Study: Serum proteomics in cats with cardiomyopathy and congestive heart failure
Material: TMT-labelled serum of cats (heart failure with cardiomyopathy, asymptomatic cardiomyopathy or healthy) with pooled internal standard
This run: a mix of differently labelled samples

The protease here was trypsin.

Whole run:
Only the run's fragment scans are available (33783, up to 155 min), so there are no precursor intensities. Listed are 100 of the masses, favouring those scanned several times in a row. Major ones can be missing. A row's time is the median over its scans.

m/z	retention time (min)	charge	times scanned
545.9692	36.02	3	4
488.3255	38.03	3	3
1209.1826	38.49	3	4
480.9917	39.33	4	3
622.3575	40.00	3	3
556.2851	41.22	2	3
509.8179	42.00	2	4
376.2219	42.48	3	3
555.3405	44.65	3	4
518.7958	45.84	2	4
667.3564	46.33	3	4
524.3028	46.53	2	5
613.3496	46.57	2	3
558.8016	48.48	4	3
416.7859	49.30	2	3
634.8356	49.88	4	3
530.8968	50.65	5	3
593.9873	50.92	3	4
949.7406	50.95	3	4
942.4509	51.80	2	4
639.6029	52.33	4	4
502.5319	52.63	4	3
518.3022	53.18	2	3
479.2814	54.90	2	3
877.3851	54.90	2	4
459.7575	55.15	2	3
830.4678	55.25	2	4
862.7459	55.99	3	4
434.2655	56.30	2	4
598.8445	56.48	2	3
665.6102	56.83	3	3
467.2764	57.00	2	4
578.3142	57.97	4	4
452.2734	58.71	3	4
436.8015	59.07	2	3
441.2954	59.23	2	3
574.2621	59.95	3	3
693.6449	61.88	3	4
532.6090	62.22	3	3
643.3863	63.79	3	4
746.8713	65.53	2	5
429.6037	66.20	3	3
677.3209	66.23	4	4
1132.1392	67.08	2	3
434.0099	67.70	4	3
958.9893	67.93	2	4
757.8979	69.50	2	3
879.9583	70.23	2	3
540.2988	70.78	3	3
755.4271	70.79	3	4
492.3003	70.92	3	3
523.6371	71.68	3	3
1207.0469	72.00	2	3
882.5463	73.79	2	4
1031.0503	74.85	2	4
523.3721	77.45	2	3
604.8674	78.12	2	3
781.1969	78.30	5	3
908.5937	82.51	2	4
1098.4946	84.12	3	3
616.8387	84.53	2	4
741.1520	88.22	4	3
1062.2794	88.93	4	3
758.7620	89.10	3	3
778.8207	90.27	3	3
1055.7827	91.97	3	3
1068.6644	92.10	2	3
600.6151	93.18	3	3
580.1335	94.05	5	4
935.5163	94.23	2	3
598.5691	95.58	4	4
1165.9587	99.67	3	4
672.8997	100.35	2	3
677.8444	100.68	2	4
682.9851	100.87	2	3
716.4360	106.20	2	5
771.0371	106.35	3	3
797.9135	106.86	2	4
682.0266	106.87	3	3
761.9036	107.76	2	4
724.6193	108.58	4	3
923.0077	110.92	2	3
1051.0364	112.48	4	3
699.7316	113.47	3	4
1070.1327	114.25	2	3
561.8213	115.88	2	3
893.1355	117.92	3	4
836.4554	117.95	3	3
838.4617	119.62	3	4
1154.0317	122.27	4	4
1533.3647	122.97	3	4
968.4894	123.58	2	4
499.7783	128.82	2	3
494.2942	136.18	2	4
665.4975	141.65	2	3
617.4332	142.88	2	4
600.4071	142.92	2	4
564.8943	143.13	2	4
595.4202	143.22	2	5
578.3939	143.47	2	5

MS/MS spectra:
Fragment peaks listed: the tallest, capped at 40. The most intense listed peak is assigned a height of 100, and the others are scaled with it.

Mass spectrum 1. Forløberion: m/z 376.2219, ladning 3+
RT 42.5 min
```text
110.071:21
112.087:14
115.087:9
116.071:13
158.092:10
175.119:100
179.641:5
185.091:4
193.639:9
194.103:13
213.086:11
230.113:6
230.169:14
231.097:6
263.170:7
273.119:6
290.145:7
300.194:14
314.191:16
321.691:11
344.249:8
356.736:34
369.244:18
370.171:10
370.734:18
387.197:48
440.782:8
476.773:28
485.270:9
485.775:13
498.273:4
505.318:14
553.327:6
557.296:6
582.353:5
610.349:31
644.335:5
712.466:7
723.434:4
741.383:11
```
Top hit: [TMT6plex]-RPSGIPDR, very strong
Source protein: Ig lambda variable (A0A291NH97)
Ion assignments: Imm-R-NH3 at 112.087 | y1-NH3 at 158.092 | y1 at 175.119 | PS internal at 185.091 | b1++ at 193.639 | y3++ at 194.103 | PD internal at 213.086 | whole tag at 230.169 | y2-NH3 at 273.119 | y2 at 290.145 | b4++ at 314.191 | y3-NH3 at 370.171 | b5++ at 370.734 | y3 at 387.197 | b7++ at 476.773 | b3-NH3 at 553.327 | b4-NH3 at 610.349 | y6 at 644.335 | b5-NH3 at 723.434 | y7 at 741.383

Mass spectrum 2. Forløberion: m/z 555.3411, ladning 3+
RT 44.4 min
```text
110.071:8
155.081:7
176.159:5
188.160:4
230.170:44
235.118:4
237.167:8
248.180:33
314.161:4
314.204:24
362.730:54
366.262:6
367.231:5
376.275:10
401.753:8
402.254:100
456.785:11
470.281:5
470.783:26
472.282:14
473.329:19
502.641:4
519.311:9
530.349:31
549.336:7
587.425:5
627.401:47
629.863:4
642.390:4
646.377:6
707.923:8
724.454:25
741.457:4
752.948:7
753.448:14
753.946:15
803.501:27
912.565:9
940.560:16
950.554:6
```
Top hit: [TMT6plex]-K[TMT6plex]TDHPPGPK[TMT6plex], very strong
Source protein: Ig-like domain-containing protein (A0ABI7Y1J8)
Ion assignments: Imm-H at 110.071 | PG internal at 155.081 | whole tag at 230.170 | HP internal at 235.118 | y2++ at 237.167 | y4++ at 314.204 | y5++ at 362.730 | y1 at 376.275 | b3++ at 402.254 | b4++ at 470.783 | y2 at 473.329 | b5++ at 519.311 | y3 at 530.349 | precursor-H2O+++ at 549.336 | b1 at 587.425 | y4 at 627.401 | y5 at 724.454 | b3 at 803.501 | a4 at 912.565 | b4 at 940.560

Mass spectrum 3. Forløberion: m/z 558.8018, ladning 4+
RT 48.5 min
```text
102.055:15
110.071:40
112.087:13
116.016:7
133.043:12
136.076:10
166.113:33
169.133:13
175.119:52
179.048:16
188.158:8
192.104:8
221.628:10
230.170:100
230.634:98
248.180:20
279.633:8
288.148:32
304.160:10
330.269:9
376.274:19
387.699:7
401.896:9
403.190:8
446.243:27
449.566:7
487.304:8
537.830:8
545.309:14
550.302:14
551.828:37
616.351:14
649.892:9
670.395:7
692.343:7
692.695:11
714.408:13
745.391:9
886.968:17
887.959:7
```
Top hit: [TMT6plex]-SEVAEK[TMT6plex]PVETEN[Deamidated]ERR, very strong
Source protein: Inter-alpha-trypsin inhibitor heavy chain 4 (ITIH4, A0ABI7XZM6)
Ion assignments: Imm-E at 102.055 | Imm-R-NH3 at 112.087 | y2++ at 166.113 | y1 at 175.119 | y3-H2O++ at 221.628 | whole tag at 230.170 | y3++ at 230.634 | y4-NH3++ at 279.633 | y4++ at 288.148 | y6++ at 403.190 | b2 at 446.243 | EK[TMT6plex] internal at 487.304 | b3 at 545.309 | b6++ at 551.828 | b4 at 616.351 | b8++ at 649.892 | b9++ at 714.408 | b5 at 745.391 | b12++ at 886.968

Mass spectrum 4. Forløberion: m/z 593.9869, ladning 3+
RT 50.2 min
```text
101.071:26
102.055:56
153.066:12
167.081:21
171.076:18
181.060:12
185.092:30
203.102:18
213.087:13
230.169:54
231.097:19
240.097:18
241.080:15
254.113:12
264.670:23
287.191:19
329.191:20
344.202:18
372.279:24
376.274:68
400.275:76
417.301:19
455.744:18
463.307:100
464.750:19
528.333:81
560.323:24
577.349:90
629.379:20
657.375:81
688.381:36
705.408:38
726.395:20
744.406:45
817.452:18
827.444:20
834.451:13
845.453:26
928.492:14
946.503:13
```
Top hit: [TMT6plex]-GIQESTTEQNSK[TMT6plex], very strong
Source protein: Ig kappa chain (A0A291NGZ9)
Ion assignments: Imm-Q at 101.071 | Imm-E at 102.055 | TT-H2O internal at 185.092 | TT internal at 203.102 | TE-H2O internal at 213.087 | whole tag at 230.169 | TE internal at 231.097 | b1 at 287.191 | y4-H2O++ at 344.202 | a2 at 372.279 | y1 at 376.274 | b2 at 400.275 | y2 at 463.307 | b3 at 528.333 | y3-NH3 at 560.323 | y3 at 577.349 | a4 at 629.379 | b4 at 657.375 | y4-NH3 at 688.381 | y4 at 705.408 | b5-H2O at 726.395 | b5 at 744.406 | b6-H2O at 827.444 | y5 at 834.451 | b6 at 845.453 | b7-H2O at 928.492 | b7 at 946.503

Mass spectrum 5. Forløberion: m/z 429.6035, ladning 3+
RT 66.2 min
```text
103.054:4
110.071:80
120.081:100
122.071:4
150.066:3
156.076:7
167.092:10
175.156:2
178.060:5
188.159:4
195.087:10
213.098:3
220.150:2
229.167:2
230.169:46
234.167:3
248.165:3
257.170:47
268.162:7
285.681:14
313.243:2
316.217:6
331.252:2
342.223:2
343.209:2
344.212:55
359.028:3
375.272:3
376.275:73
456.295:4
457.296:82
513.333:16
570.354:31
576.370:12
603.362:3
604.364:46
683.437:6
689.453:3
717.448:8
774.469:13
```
Top hit: [TMT6plex]-NLFLGHK[TMT6plex], very strong
Source protein: Haptoglobin (E3UTY9)
Ion assignments: Imm-H at 110.071 | Imm-F at 120.081 | GH-CO internal at 167.092 | GH internal at 195.087 | whole tag at 230.169 | y2++ at 257.170 | y3++ at 285.681 | a1 at 316.217 | y4++ at 342.223 | b1 at 344.212 | y1 at 376.275 | b2 at 457.296 | y2 at 513.333 | y3 at 570.354 | a3 at 576.370 | b3 at 604.364 | y4 at 683.437 | a4 at 689.453 | b4 at 717.448 | b5 at 774.469

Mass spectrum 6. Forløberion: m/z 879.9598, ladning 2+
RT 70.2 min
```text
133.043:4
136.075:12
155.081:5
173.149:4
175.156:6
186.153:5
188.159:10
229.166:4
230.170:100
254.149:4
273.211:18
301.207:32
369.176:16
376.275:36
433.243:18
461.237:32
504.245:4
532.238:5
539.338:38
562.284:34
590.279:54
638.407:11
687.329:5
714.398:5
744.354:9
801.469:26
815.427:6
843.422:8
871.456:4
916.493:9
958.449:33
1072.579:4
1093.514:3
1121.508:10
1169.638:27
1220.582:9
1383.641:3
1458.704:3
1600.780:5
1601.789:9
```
Top hit: [TMT6plex]-AC[Carbamidomethyl]EPGVDYVYK[TMT6plex], very strong
Source protein: Complement C3 (C3, A0ABI8ASN1)
Ion assignments: Imm-C(cam) at 133.043 | Imm-Y at 136.075 | PG internal at 155.081 | whole tag at 230.170 | PGV internal at 254.149 | a1 at 273.211 | b1 at 301.207 | PGVD internal at 369.176 | y1 at 376.275 | a2 at 433.243 | b2 at 461.237 | PGVDY internal at 532.238 | y2 at 539.338 | a3 at 562.284 | b3 at 590.279 | y3 at 638.407 | b4 at 687.329 | b5 at 744.354 | y4 at 801.469 | a6 at 815.427 | b6 at 843.422 | y5 at 916.493 | b7 at 958.449 | y7 at 1072.579 | a8 at 1093.514 | b8 at 1121.508 | y8 at 1169.638 | b9 at 1220.582 | b10 at 1383.641 | y10 at 1458.704

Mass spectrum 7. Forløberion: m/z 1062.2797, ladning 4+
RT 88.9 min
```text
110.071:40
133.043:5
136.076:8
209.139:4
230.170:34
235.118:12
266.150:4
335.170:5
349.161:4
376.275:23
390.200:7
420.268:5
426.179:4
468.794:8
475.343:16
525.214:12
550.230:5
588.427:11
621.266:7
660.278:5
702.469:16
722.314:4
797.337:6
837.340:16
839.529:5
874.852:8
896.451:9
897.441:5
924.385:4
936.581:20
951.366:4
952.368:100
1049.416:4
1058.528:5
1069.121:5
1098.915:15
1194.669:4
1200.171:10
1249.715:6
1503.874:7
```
Top hit: [TMT6plex]-C[Carbamidomethyl]C[Carbamidomethyl]ATDDPPAC[Carbamidomethyl]YAHVFDEFK[TMT6plex]PLVEEPHNLVK[TMT6plex], very strong
Source protein: Albumin (ALB, P49064)
Ion assignments: Imm-H at 110.071 | Imm-C(cam) at 133.043 | Imm-Y at 136.076 | whole tag at 230.170 | PH internal at 235.118 | PPA internal at 266.150 | PHN internal at 349.161 | y1 at 376.275 | b1 at 390.200 | y5++ at 420.268 | PPAC[Carbamidomethyl] internal at 426.179 | y6++ at 468.794 | y2 at 475.343 | b2 at 550.230 | y3 at 588.427 | b3 at 621.266 | PPAC[Carbamidomethyl]YA internal at 660.278 | y4 at 702.469 | b4 at 722.314 | b5 at 837.340 | y5 at 839.529 | b13++ at 874.852 | b14++ at 924.385 | y6 at 936.581 | b6 at 952.368 | b7 at 1049.416 | y14++ at 1069.121 | y24+++ at 1098.915 | y8 at 1194.669 | y16++ at 1200.171 | y11 at 1503.874

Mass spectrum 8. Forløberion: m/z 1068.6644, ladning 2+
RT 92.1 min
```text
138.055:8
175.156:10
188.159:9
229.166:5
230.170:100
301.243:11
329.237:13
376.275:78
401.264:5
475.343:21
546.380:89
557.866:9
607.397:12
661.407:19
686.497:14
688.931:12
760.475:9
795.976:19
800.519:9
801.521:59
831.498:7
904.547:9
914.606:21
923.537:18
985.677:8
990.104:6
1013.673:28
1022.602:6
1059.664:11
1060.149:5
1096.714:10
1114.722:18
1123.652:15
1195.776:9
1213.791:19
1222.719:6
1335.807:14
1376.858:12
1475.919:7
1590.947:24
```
Top hit: [TMT6plex]-VK[TMT6plex]DLVTVYVDAVK[TMT6plex], very strong
Source protein: Apolipoprotein A-I (APOA1, A0ABI7YH13)
Ion assignments: whole tag at 230.170 | a1 at 301.243 | b1 at 329.237 | y1 at 376.275 | y2 at 475.343 | y3 at 546.380 | b6++ at 557.866 | b7++ at 607.397 | y4 at 661.407 | b2 at 686.497 | b8++ at 688.931 | y5 at 760.475 | b10++ at 795.976 | b3 at 801.521 | b11++ at 831.498 | y12++ at 904.547 | b4 at 914.606 | y6 at 923.537 | a5 at 985.677 | b5 at 1013.673 | y7 at 1022.602 | precursor-H2O++ at 1059.664 | precursor-NH3++ at 1060.149 | b6-H2O at 1096.714 | b6 at 1114.722 | y8 at 1123.652 | b7-H2O at 1195.776 | b7 at 1213.791 | y9 at 1222.719 | y10 at 1335.807 | b8 at 1376.858 | b9 at 1475.919 | b10 at 1590.947

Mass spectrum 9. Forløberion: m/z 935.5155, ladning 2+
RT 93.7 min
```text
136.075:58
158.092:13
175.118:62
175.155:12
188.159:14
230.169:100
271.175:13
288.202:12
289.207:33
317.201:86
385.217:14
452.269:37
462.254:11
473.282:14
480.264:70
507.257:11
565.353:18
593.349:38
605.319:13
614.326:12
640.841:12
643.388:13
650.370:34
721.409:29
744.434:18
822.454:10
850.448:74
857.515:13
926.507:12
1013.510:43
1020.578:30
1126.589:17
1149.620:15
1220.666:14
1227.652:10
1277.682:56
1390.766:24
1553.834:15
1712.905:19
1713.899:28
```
Top hit: [TMT6plex]-SYLGAEYITAVANLR, very strong
Source protein: Serotransferrin (TF, A0ABI7XZV6)
Ion assignments: Imm-Y at 136.075 | y1-NH3 at 158.092 | y1 at 175.118 | whole tag at 230.169 | y2-NH3 at 271.175 | y2 at 288.202 | a1 at 289.207 | b1 at 317.201 | y3-NH3 at 385.217 | a2 at 452.269 | b2-H2O at 462.254 | y4 at 473.282 | b2 at 480.264 | a3 at 565.353 | b3 at 593.349 | y6 at 643.388 | b4 at 650.370 | b5 at 721.409 | y7 at 744.434 | a6 at 822.454 | b6 at 850.448 | y8 at 857.515 | precursor-H2O++ at 926.507 | b7 at 1013.510 | y9 at 1020.578 | b8 at 1126.589 | y10 at 1149.620 | y11 at 1220.666 | b9 at 1227.652 | y12 at 1277.682 | y13 at 1390.766 | y14 at 1553.834

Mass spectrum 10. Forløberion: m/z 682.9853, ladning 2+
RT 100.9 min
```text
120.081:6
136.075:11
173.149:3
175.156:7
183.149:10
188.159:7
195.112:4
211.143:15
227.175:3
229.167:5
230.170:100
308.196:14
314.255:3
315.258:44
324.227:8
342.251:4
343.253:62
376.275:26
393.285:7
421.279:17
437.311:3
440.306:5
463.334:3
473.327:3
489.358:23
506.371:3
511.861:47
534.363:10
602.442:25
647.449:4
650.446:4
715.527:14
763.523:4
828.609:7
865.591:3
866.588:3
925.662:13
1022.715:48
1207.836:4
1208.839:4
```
Top hit: [TMT6plex]-LPPLILLK[TMT6plex], very strong
Source protein: Serpin domain-containing protein (SERPINF2, A0ABI8AJH7)
Ion assignments: PL-CO internal at 183.149 | PP internal at 195.112 | PL internal at 211.143 | LI internal at 227.175 | whole tag at 230.170 | PPL internal at 308.196 | a1 at 315.258 | PLI internal at 324.227 | b1 at 343.253 | y1 at 376.275 | PPLI internal at 421.279 | PLIL internal at 437.311 | b2 at 440.306 | y6++ at 463.334 | y2 at 489.358 | y7++ at 511.861 | PPLIL internal at 534.363 | y3 at 602.442 | PPLILL internal at 647.449 | b4 at 650.446 | y4 at 715.527 | b5 at 763.523 | y5 at 828.609 | y6 at 925.662 | y7 at 1022.715

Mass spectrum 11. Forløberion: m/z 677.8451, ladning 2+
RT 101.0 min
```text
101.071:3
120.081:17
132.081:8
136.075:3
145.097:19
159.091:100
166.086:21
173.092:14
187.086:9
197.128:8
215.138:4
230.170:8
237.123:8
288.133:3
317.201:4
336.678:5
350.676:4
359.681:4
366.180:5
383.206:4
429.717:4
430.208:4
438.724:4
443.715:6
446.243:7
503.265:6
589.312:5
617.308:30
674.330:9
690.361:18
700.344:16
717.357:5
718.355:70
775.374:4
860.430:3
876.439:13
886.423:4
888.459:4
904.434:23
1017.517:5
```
Top hit: [TMT6plex]-SEGNTWLTAF, very strong
Source protein: Alpha-2-macroglobulin (A2M, A0ABI7YCN6)
Ion assignments: Imm-F at 120.081 | TA-CO internal at 145.097 | Imm-W at 159.091 | y1 at 166.086 | TA internal at 173.092 | LT-H2O internal at 197.128 | LT internal at 215.138 | whole tag at 230.170 | y2 at 237.123 | TW internal at 288.133 | b1 at 317.201 | b2 at 446.243 | b3 at 503.265 | a4 at 589.312 | b4 at 617.308 | a5 at 690.361 | b5-H2O at 700.344 | b5 at 718.355 | a6 at 876.439 | b6-H2O at 886.423 | b6 at 904.434 | b7 at 1017.517

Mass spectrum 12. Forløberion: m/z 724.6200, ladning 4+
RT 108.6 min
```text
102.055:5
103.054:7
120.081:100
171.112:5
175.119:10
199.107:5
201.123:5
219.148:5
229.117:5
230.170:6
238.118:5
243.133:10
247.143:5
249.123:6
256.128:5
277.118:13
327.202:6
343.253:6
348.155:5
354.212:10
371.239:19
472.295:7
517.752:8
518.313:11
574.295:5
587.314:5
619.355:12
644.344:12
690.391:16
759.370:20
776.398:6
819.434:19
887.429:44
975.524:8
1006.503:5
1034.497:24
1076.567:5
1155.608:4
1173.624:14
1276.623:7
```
Top hit: [TMT6plex]-LEGDDQFLEVFEAPTGVEATFPVR, very strong
Source protein: Ig-like domain-containing protein (A1BG, A0ABI8APP3)
Ion assignments: Imm-E at 102.055 | Imm-F at 120.081 | PT-CO internal at 171.112 | y1 at 175.119 | PT internal at 199.107 | EV-CO internal at 201.123 | VF-CO internal at 219.148 | EV internal at 229.117 | whole tag at 230.170 | PTG-H2O internal at 238.118 | LE internal at 243.133 | VF internal at 247.143 | TF internal at 249.123 | PTG internal at 256.128 | FE internal at 277.118 | b1 at 343.253 | FEA internal at 348.155 | y3-NH3 at 354.212 | y3 at 371.239 | b2 at 472.295 | y11++ at 587.314 | y5 at 619.355 | b4 at 644.344 | y6 at 690.391 | b5 at 759.370 | y7 at 819.434 | b6 at 887.429 | y9 at 975.524 | a7 at 1006.503 | b7 at 1034.497 | y10 at 1076.567 | y11-H2O at 1155.608 | y11 at 1173.624 | b9 at 1276.623

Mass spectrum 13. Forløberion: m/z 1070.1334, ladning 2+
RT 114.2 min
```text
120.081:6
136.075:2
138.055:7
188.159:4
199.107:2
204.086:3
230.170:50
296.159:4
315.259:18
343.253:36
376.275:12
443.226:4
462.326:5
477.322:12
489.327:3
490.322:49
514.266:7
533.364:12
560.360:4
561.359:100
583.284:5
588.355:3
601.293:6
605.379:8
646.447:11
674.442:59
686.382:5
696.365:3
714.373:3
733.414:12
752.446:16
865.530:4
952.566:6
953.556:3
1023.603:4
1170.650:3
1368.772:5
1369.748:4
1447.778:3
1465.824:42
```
Top hit: [TMT6plex]-IFAIPPTFASIFQTK[TMT6plex], very strong
Source protein: Ig-like domain-containing protein (A0ABI7Y275)
Ion assignments: Imm-F at 120.081 | PT internal at 199.107 | whole tag at 230.170 | PPT internal at 296.159 | a1 at 315.259 | b1 at 343.253 | y1 at 376.275 | PPTF internal at 443.226 | a2 at 462.326 | y2 at 477.322 | b2 at 490.322 | PPTFA internal at 514.266 | a3 at 533.364 | b3 at 561.359 | y3-NH3 at 588.355 | PPTFAS internal at 601.293 | y3 at 605.379 | a4 at 646.447 | b4 at 674.442 | y11++ at 733.414 | y4 at 752.446 | y5 at 865.530 | y6 at 952.566 | y7 at 1023.603 | y10 at 1368.772 | y11 at 1465.824

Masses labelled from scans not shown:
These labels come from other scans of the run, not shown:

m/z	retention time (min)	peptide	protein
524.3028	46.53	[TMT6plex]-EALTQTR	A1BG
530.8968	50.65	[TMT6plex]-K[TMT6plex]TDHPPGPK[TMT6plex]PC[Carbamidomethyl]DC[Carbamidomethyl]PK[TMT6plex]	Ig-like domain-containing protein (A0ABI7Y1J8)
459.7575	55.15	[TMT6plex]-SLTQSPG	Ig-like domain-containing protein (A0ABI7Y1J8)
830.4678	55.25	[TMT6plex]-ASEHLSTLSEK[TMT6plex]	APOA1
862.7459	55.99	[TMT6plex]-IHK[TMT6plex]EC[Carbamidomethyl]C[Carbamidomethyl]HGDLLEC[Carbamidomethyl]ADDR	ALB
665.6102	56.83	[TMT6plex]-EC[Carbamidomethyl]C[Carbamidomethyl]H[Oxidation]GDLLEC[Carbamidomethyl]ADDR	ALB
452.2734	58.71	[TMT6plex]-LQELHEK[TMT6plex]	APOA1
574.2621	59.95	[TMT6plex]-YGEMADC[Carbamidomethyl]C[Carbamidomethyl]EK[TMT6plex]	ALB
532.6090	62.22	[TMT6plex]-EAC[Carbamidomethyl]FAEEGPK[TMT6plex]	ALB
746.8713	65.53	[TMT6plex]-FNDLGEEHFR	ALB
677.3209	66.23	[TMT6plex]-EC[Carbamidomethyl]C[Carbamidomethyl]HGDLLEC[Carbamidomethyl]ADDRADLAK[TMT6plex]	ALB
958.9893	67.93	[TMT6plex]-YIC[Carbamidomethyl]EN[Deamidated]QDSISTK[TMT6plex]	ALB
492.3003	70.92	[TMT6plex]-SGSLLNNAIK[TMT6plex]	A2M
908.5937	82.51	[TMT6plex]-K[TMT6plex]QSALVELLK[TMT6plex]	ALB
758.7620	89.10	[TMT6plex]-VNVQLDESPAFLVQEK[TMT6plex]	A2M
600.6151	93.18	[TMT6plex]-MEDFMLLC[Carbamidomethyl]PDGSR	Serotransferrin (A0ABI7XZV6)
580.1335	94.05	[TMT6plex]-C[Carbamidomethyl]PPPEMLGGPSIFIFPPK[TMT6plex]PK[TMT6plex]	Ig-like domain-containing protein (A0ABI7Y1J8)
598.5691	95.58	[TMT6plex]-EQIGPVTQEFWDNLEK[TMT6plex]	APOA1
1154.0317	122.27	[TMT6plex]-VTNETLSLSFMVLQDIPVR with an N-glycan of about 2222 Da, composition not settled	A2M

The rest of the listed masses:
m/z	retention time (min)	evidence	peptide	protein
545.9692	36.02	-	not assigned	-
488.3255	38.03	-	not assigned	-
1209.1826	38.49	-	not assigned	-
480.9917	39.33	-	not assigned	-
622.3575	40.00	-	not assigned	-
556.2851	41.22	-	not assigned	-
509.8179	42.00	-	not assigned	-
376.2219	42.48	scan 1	[TMT6plex]-RPSGIPDR	Ig lambda variable (A0A291NH97)
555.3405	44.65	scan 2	[TMT6plex]-K[TMT6plex]TDHPPGPK[TMT6plex]	Ig-like domain-containing protein (A0ABI7Y1J8)
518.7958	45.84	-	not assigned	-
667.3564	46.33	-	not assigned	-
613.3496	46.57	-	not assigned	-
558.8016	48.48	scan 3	[TMT6plex]-SEVAEK[TMT6plex]PVETEN[Deamidated]ERR	ITIH4
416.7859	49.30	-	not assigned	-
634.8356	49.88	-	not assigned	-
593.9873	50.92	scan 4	[TMT6plex]-GIQESTTEQNSK[TMT6plex]	Ig kappa chain (A0A291NGZ9)
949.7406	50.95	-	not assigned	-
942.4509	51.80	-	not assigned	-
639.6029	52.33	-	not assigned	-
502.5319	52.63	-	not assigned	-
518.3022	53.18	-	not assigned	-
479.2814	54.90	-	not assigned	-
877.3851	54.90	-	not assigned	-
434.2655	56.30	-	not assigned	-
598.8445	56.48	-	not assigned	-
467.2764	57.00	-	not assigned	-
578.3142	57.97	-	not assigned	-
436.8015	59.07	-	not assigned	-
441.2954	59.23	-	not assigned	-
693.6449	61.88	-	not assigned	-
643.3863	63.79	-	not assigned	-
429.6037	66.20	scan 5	[TMT6plex]-NLFLGHK[TMT6plex]	Haptoglobin (E3UTY9)
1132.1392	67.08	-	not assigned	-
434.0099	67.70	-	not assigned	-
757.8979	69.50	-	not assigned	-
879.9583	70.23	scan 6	[TMT6plex]-AC[Carbamidomethyl]EPGVDYVYK[TMT6plex]	Complement C3 (A0ABI8ASN1)
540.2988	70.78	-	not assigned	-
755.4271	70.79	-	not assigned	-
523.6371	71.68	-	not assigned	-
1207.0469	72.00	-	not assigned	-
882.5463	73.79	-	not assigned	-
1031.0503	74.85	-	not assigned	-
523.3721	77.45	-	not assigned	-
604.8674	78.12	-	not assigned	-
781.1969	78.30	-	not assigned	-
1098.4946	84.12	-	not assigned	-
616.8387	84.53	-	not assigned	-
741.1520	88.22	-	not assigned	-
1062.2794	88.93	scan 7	[TMT6plex]-C[Carbamidomethyl]C[Carbamidomethyl]ATDDPPAC[Carbamidomethyl]YAHVFDEFK[TMT6plex]PLVEEPHNLVK[TMT6plex]	ALB
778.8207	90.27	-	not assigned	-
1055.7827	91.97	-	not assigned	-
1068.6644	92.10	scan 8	[TMT6plex]-VK[TMT6plex]DLVTVYVDAVK[TMT6plex]	APOA1
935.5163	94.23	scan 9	[TMT6plex]-SYLGAEYITAVANLR	Serotransferrin (A0ABI7XZV6)
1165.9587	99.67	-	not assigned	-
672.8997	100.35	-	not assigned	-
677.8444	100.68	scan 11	[TMT6plex]-SEGNTWLTAF	A2M
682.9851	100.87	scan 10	[TMT6plex]-LPPLILLK[TMT6plex]	SERPINF2
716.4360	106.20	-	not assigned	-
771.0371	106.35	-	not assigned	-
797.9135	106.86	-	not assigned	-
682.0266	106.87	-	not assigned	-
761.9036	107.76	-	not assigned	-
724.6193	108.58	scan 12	[TMT6plex]-LEGDDQFLEVFEAPTGVEATFPVR	A1BG
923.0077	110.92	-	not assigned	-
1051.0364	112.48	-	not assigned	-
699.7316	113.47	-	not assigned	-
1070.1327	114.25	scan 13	[TMT6plex]-IFAIPPTFASIFQTK[TMT6plex]	Ig-like domain-containing protein (A0ABI7Y275)
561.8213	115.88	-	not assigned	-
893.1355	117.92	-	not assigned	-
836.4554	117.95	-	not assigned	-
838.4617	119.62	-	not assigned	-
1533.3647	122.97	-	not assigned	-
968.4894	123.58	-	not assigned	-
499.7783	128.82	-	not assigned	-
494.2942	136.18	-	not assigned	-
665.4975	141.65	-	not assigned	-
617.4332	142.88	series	probably a PEG-type polymer or detergent, one of a series with steps of C2H4O	-
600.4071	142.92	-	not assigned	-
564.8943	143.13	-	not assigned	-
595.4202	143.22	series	probably a PEG-type polymer or detergent, one of a series with steps of C2H4O	-
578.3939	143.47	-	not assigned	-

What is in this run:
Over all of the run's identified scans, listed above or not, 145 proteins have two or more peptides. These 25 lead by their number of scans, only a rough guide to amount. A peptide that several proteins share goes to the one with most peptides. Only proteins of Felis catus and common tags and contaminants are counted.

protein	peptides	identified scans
Albumin (ALB, P49064)	165	2345
Ig-like domain-containing protein (A0ABI7Y1J8)	88	410
Serotransferrin (TF, A0ABI7XZV6)	84	384
Alpha-2-macroglobulin (A2M, A0ABI7YCN6)	109	382
Apolipoprotein A-I (APOA1, A0ABI7YH13)	34	310
Complement C3 (C3, A0ABI8ASN1)	122	302
Haptoglobin (E3UTY9)	32	179
Pregnancy zone protein-like (PZP, A0ABI7YCX2)	77	176
Inter-alpha-trypsin inhibitor heavy chain 4 (ITIH4, A0ABI7XZM6)	57	168
Ig-like domain-containing protein (A0ABI7XRN6)	30	154
Serpin domain-containing protein (SERPINA4, A0ABI7Y024)	28	92
C4a anaphylatoxin (A0ABI7YU38)	61	90
Fibronectin (FN1, A0ABI7ZSN8)	64	86
Vitamin D-binding protein (GC, A0ABI7XRM3)	35	83
Ig-like domain-containing protein (A1BG, A0ABI8APP3)	18	80
Plasminogen (PLG, A0ABI7ZLQ3)	43	70
Alpha-2-HS-glycoprotein (AHSG, A0ABI7YYG7)	18	67
Clusterin (CLU, A0ABI7ZKA1)	25	59
IgA constant region (A0A291NGR1)	23	53
Beta-2-glycoprotein 1 (APOH, A0ABI7X0U0)	17	48
Sushi domain-containing protein (CFH, A0ABI7ZF47)	36	46
Apolipoprotein A-IV (APOA4, M3W955)	23	40
Ig-like domain-containing protein (A0ABI7Y275)	13	40
Albumin domain-containing protein (AFM, A0ABI7XHI1)	29	38
Inter-alpha-trypsin inhibitor heavy chain 2 (ITIH2, A0ABI7Y5K4)	24	38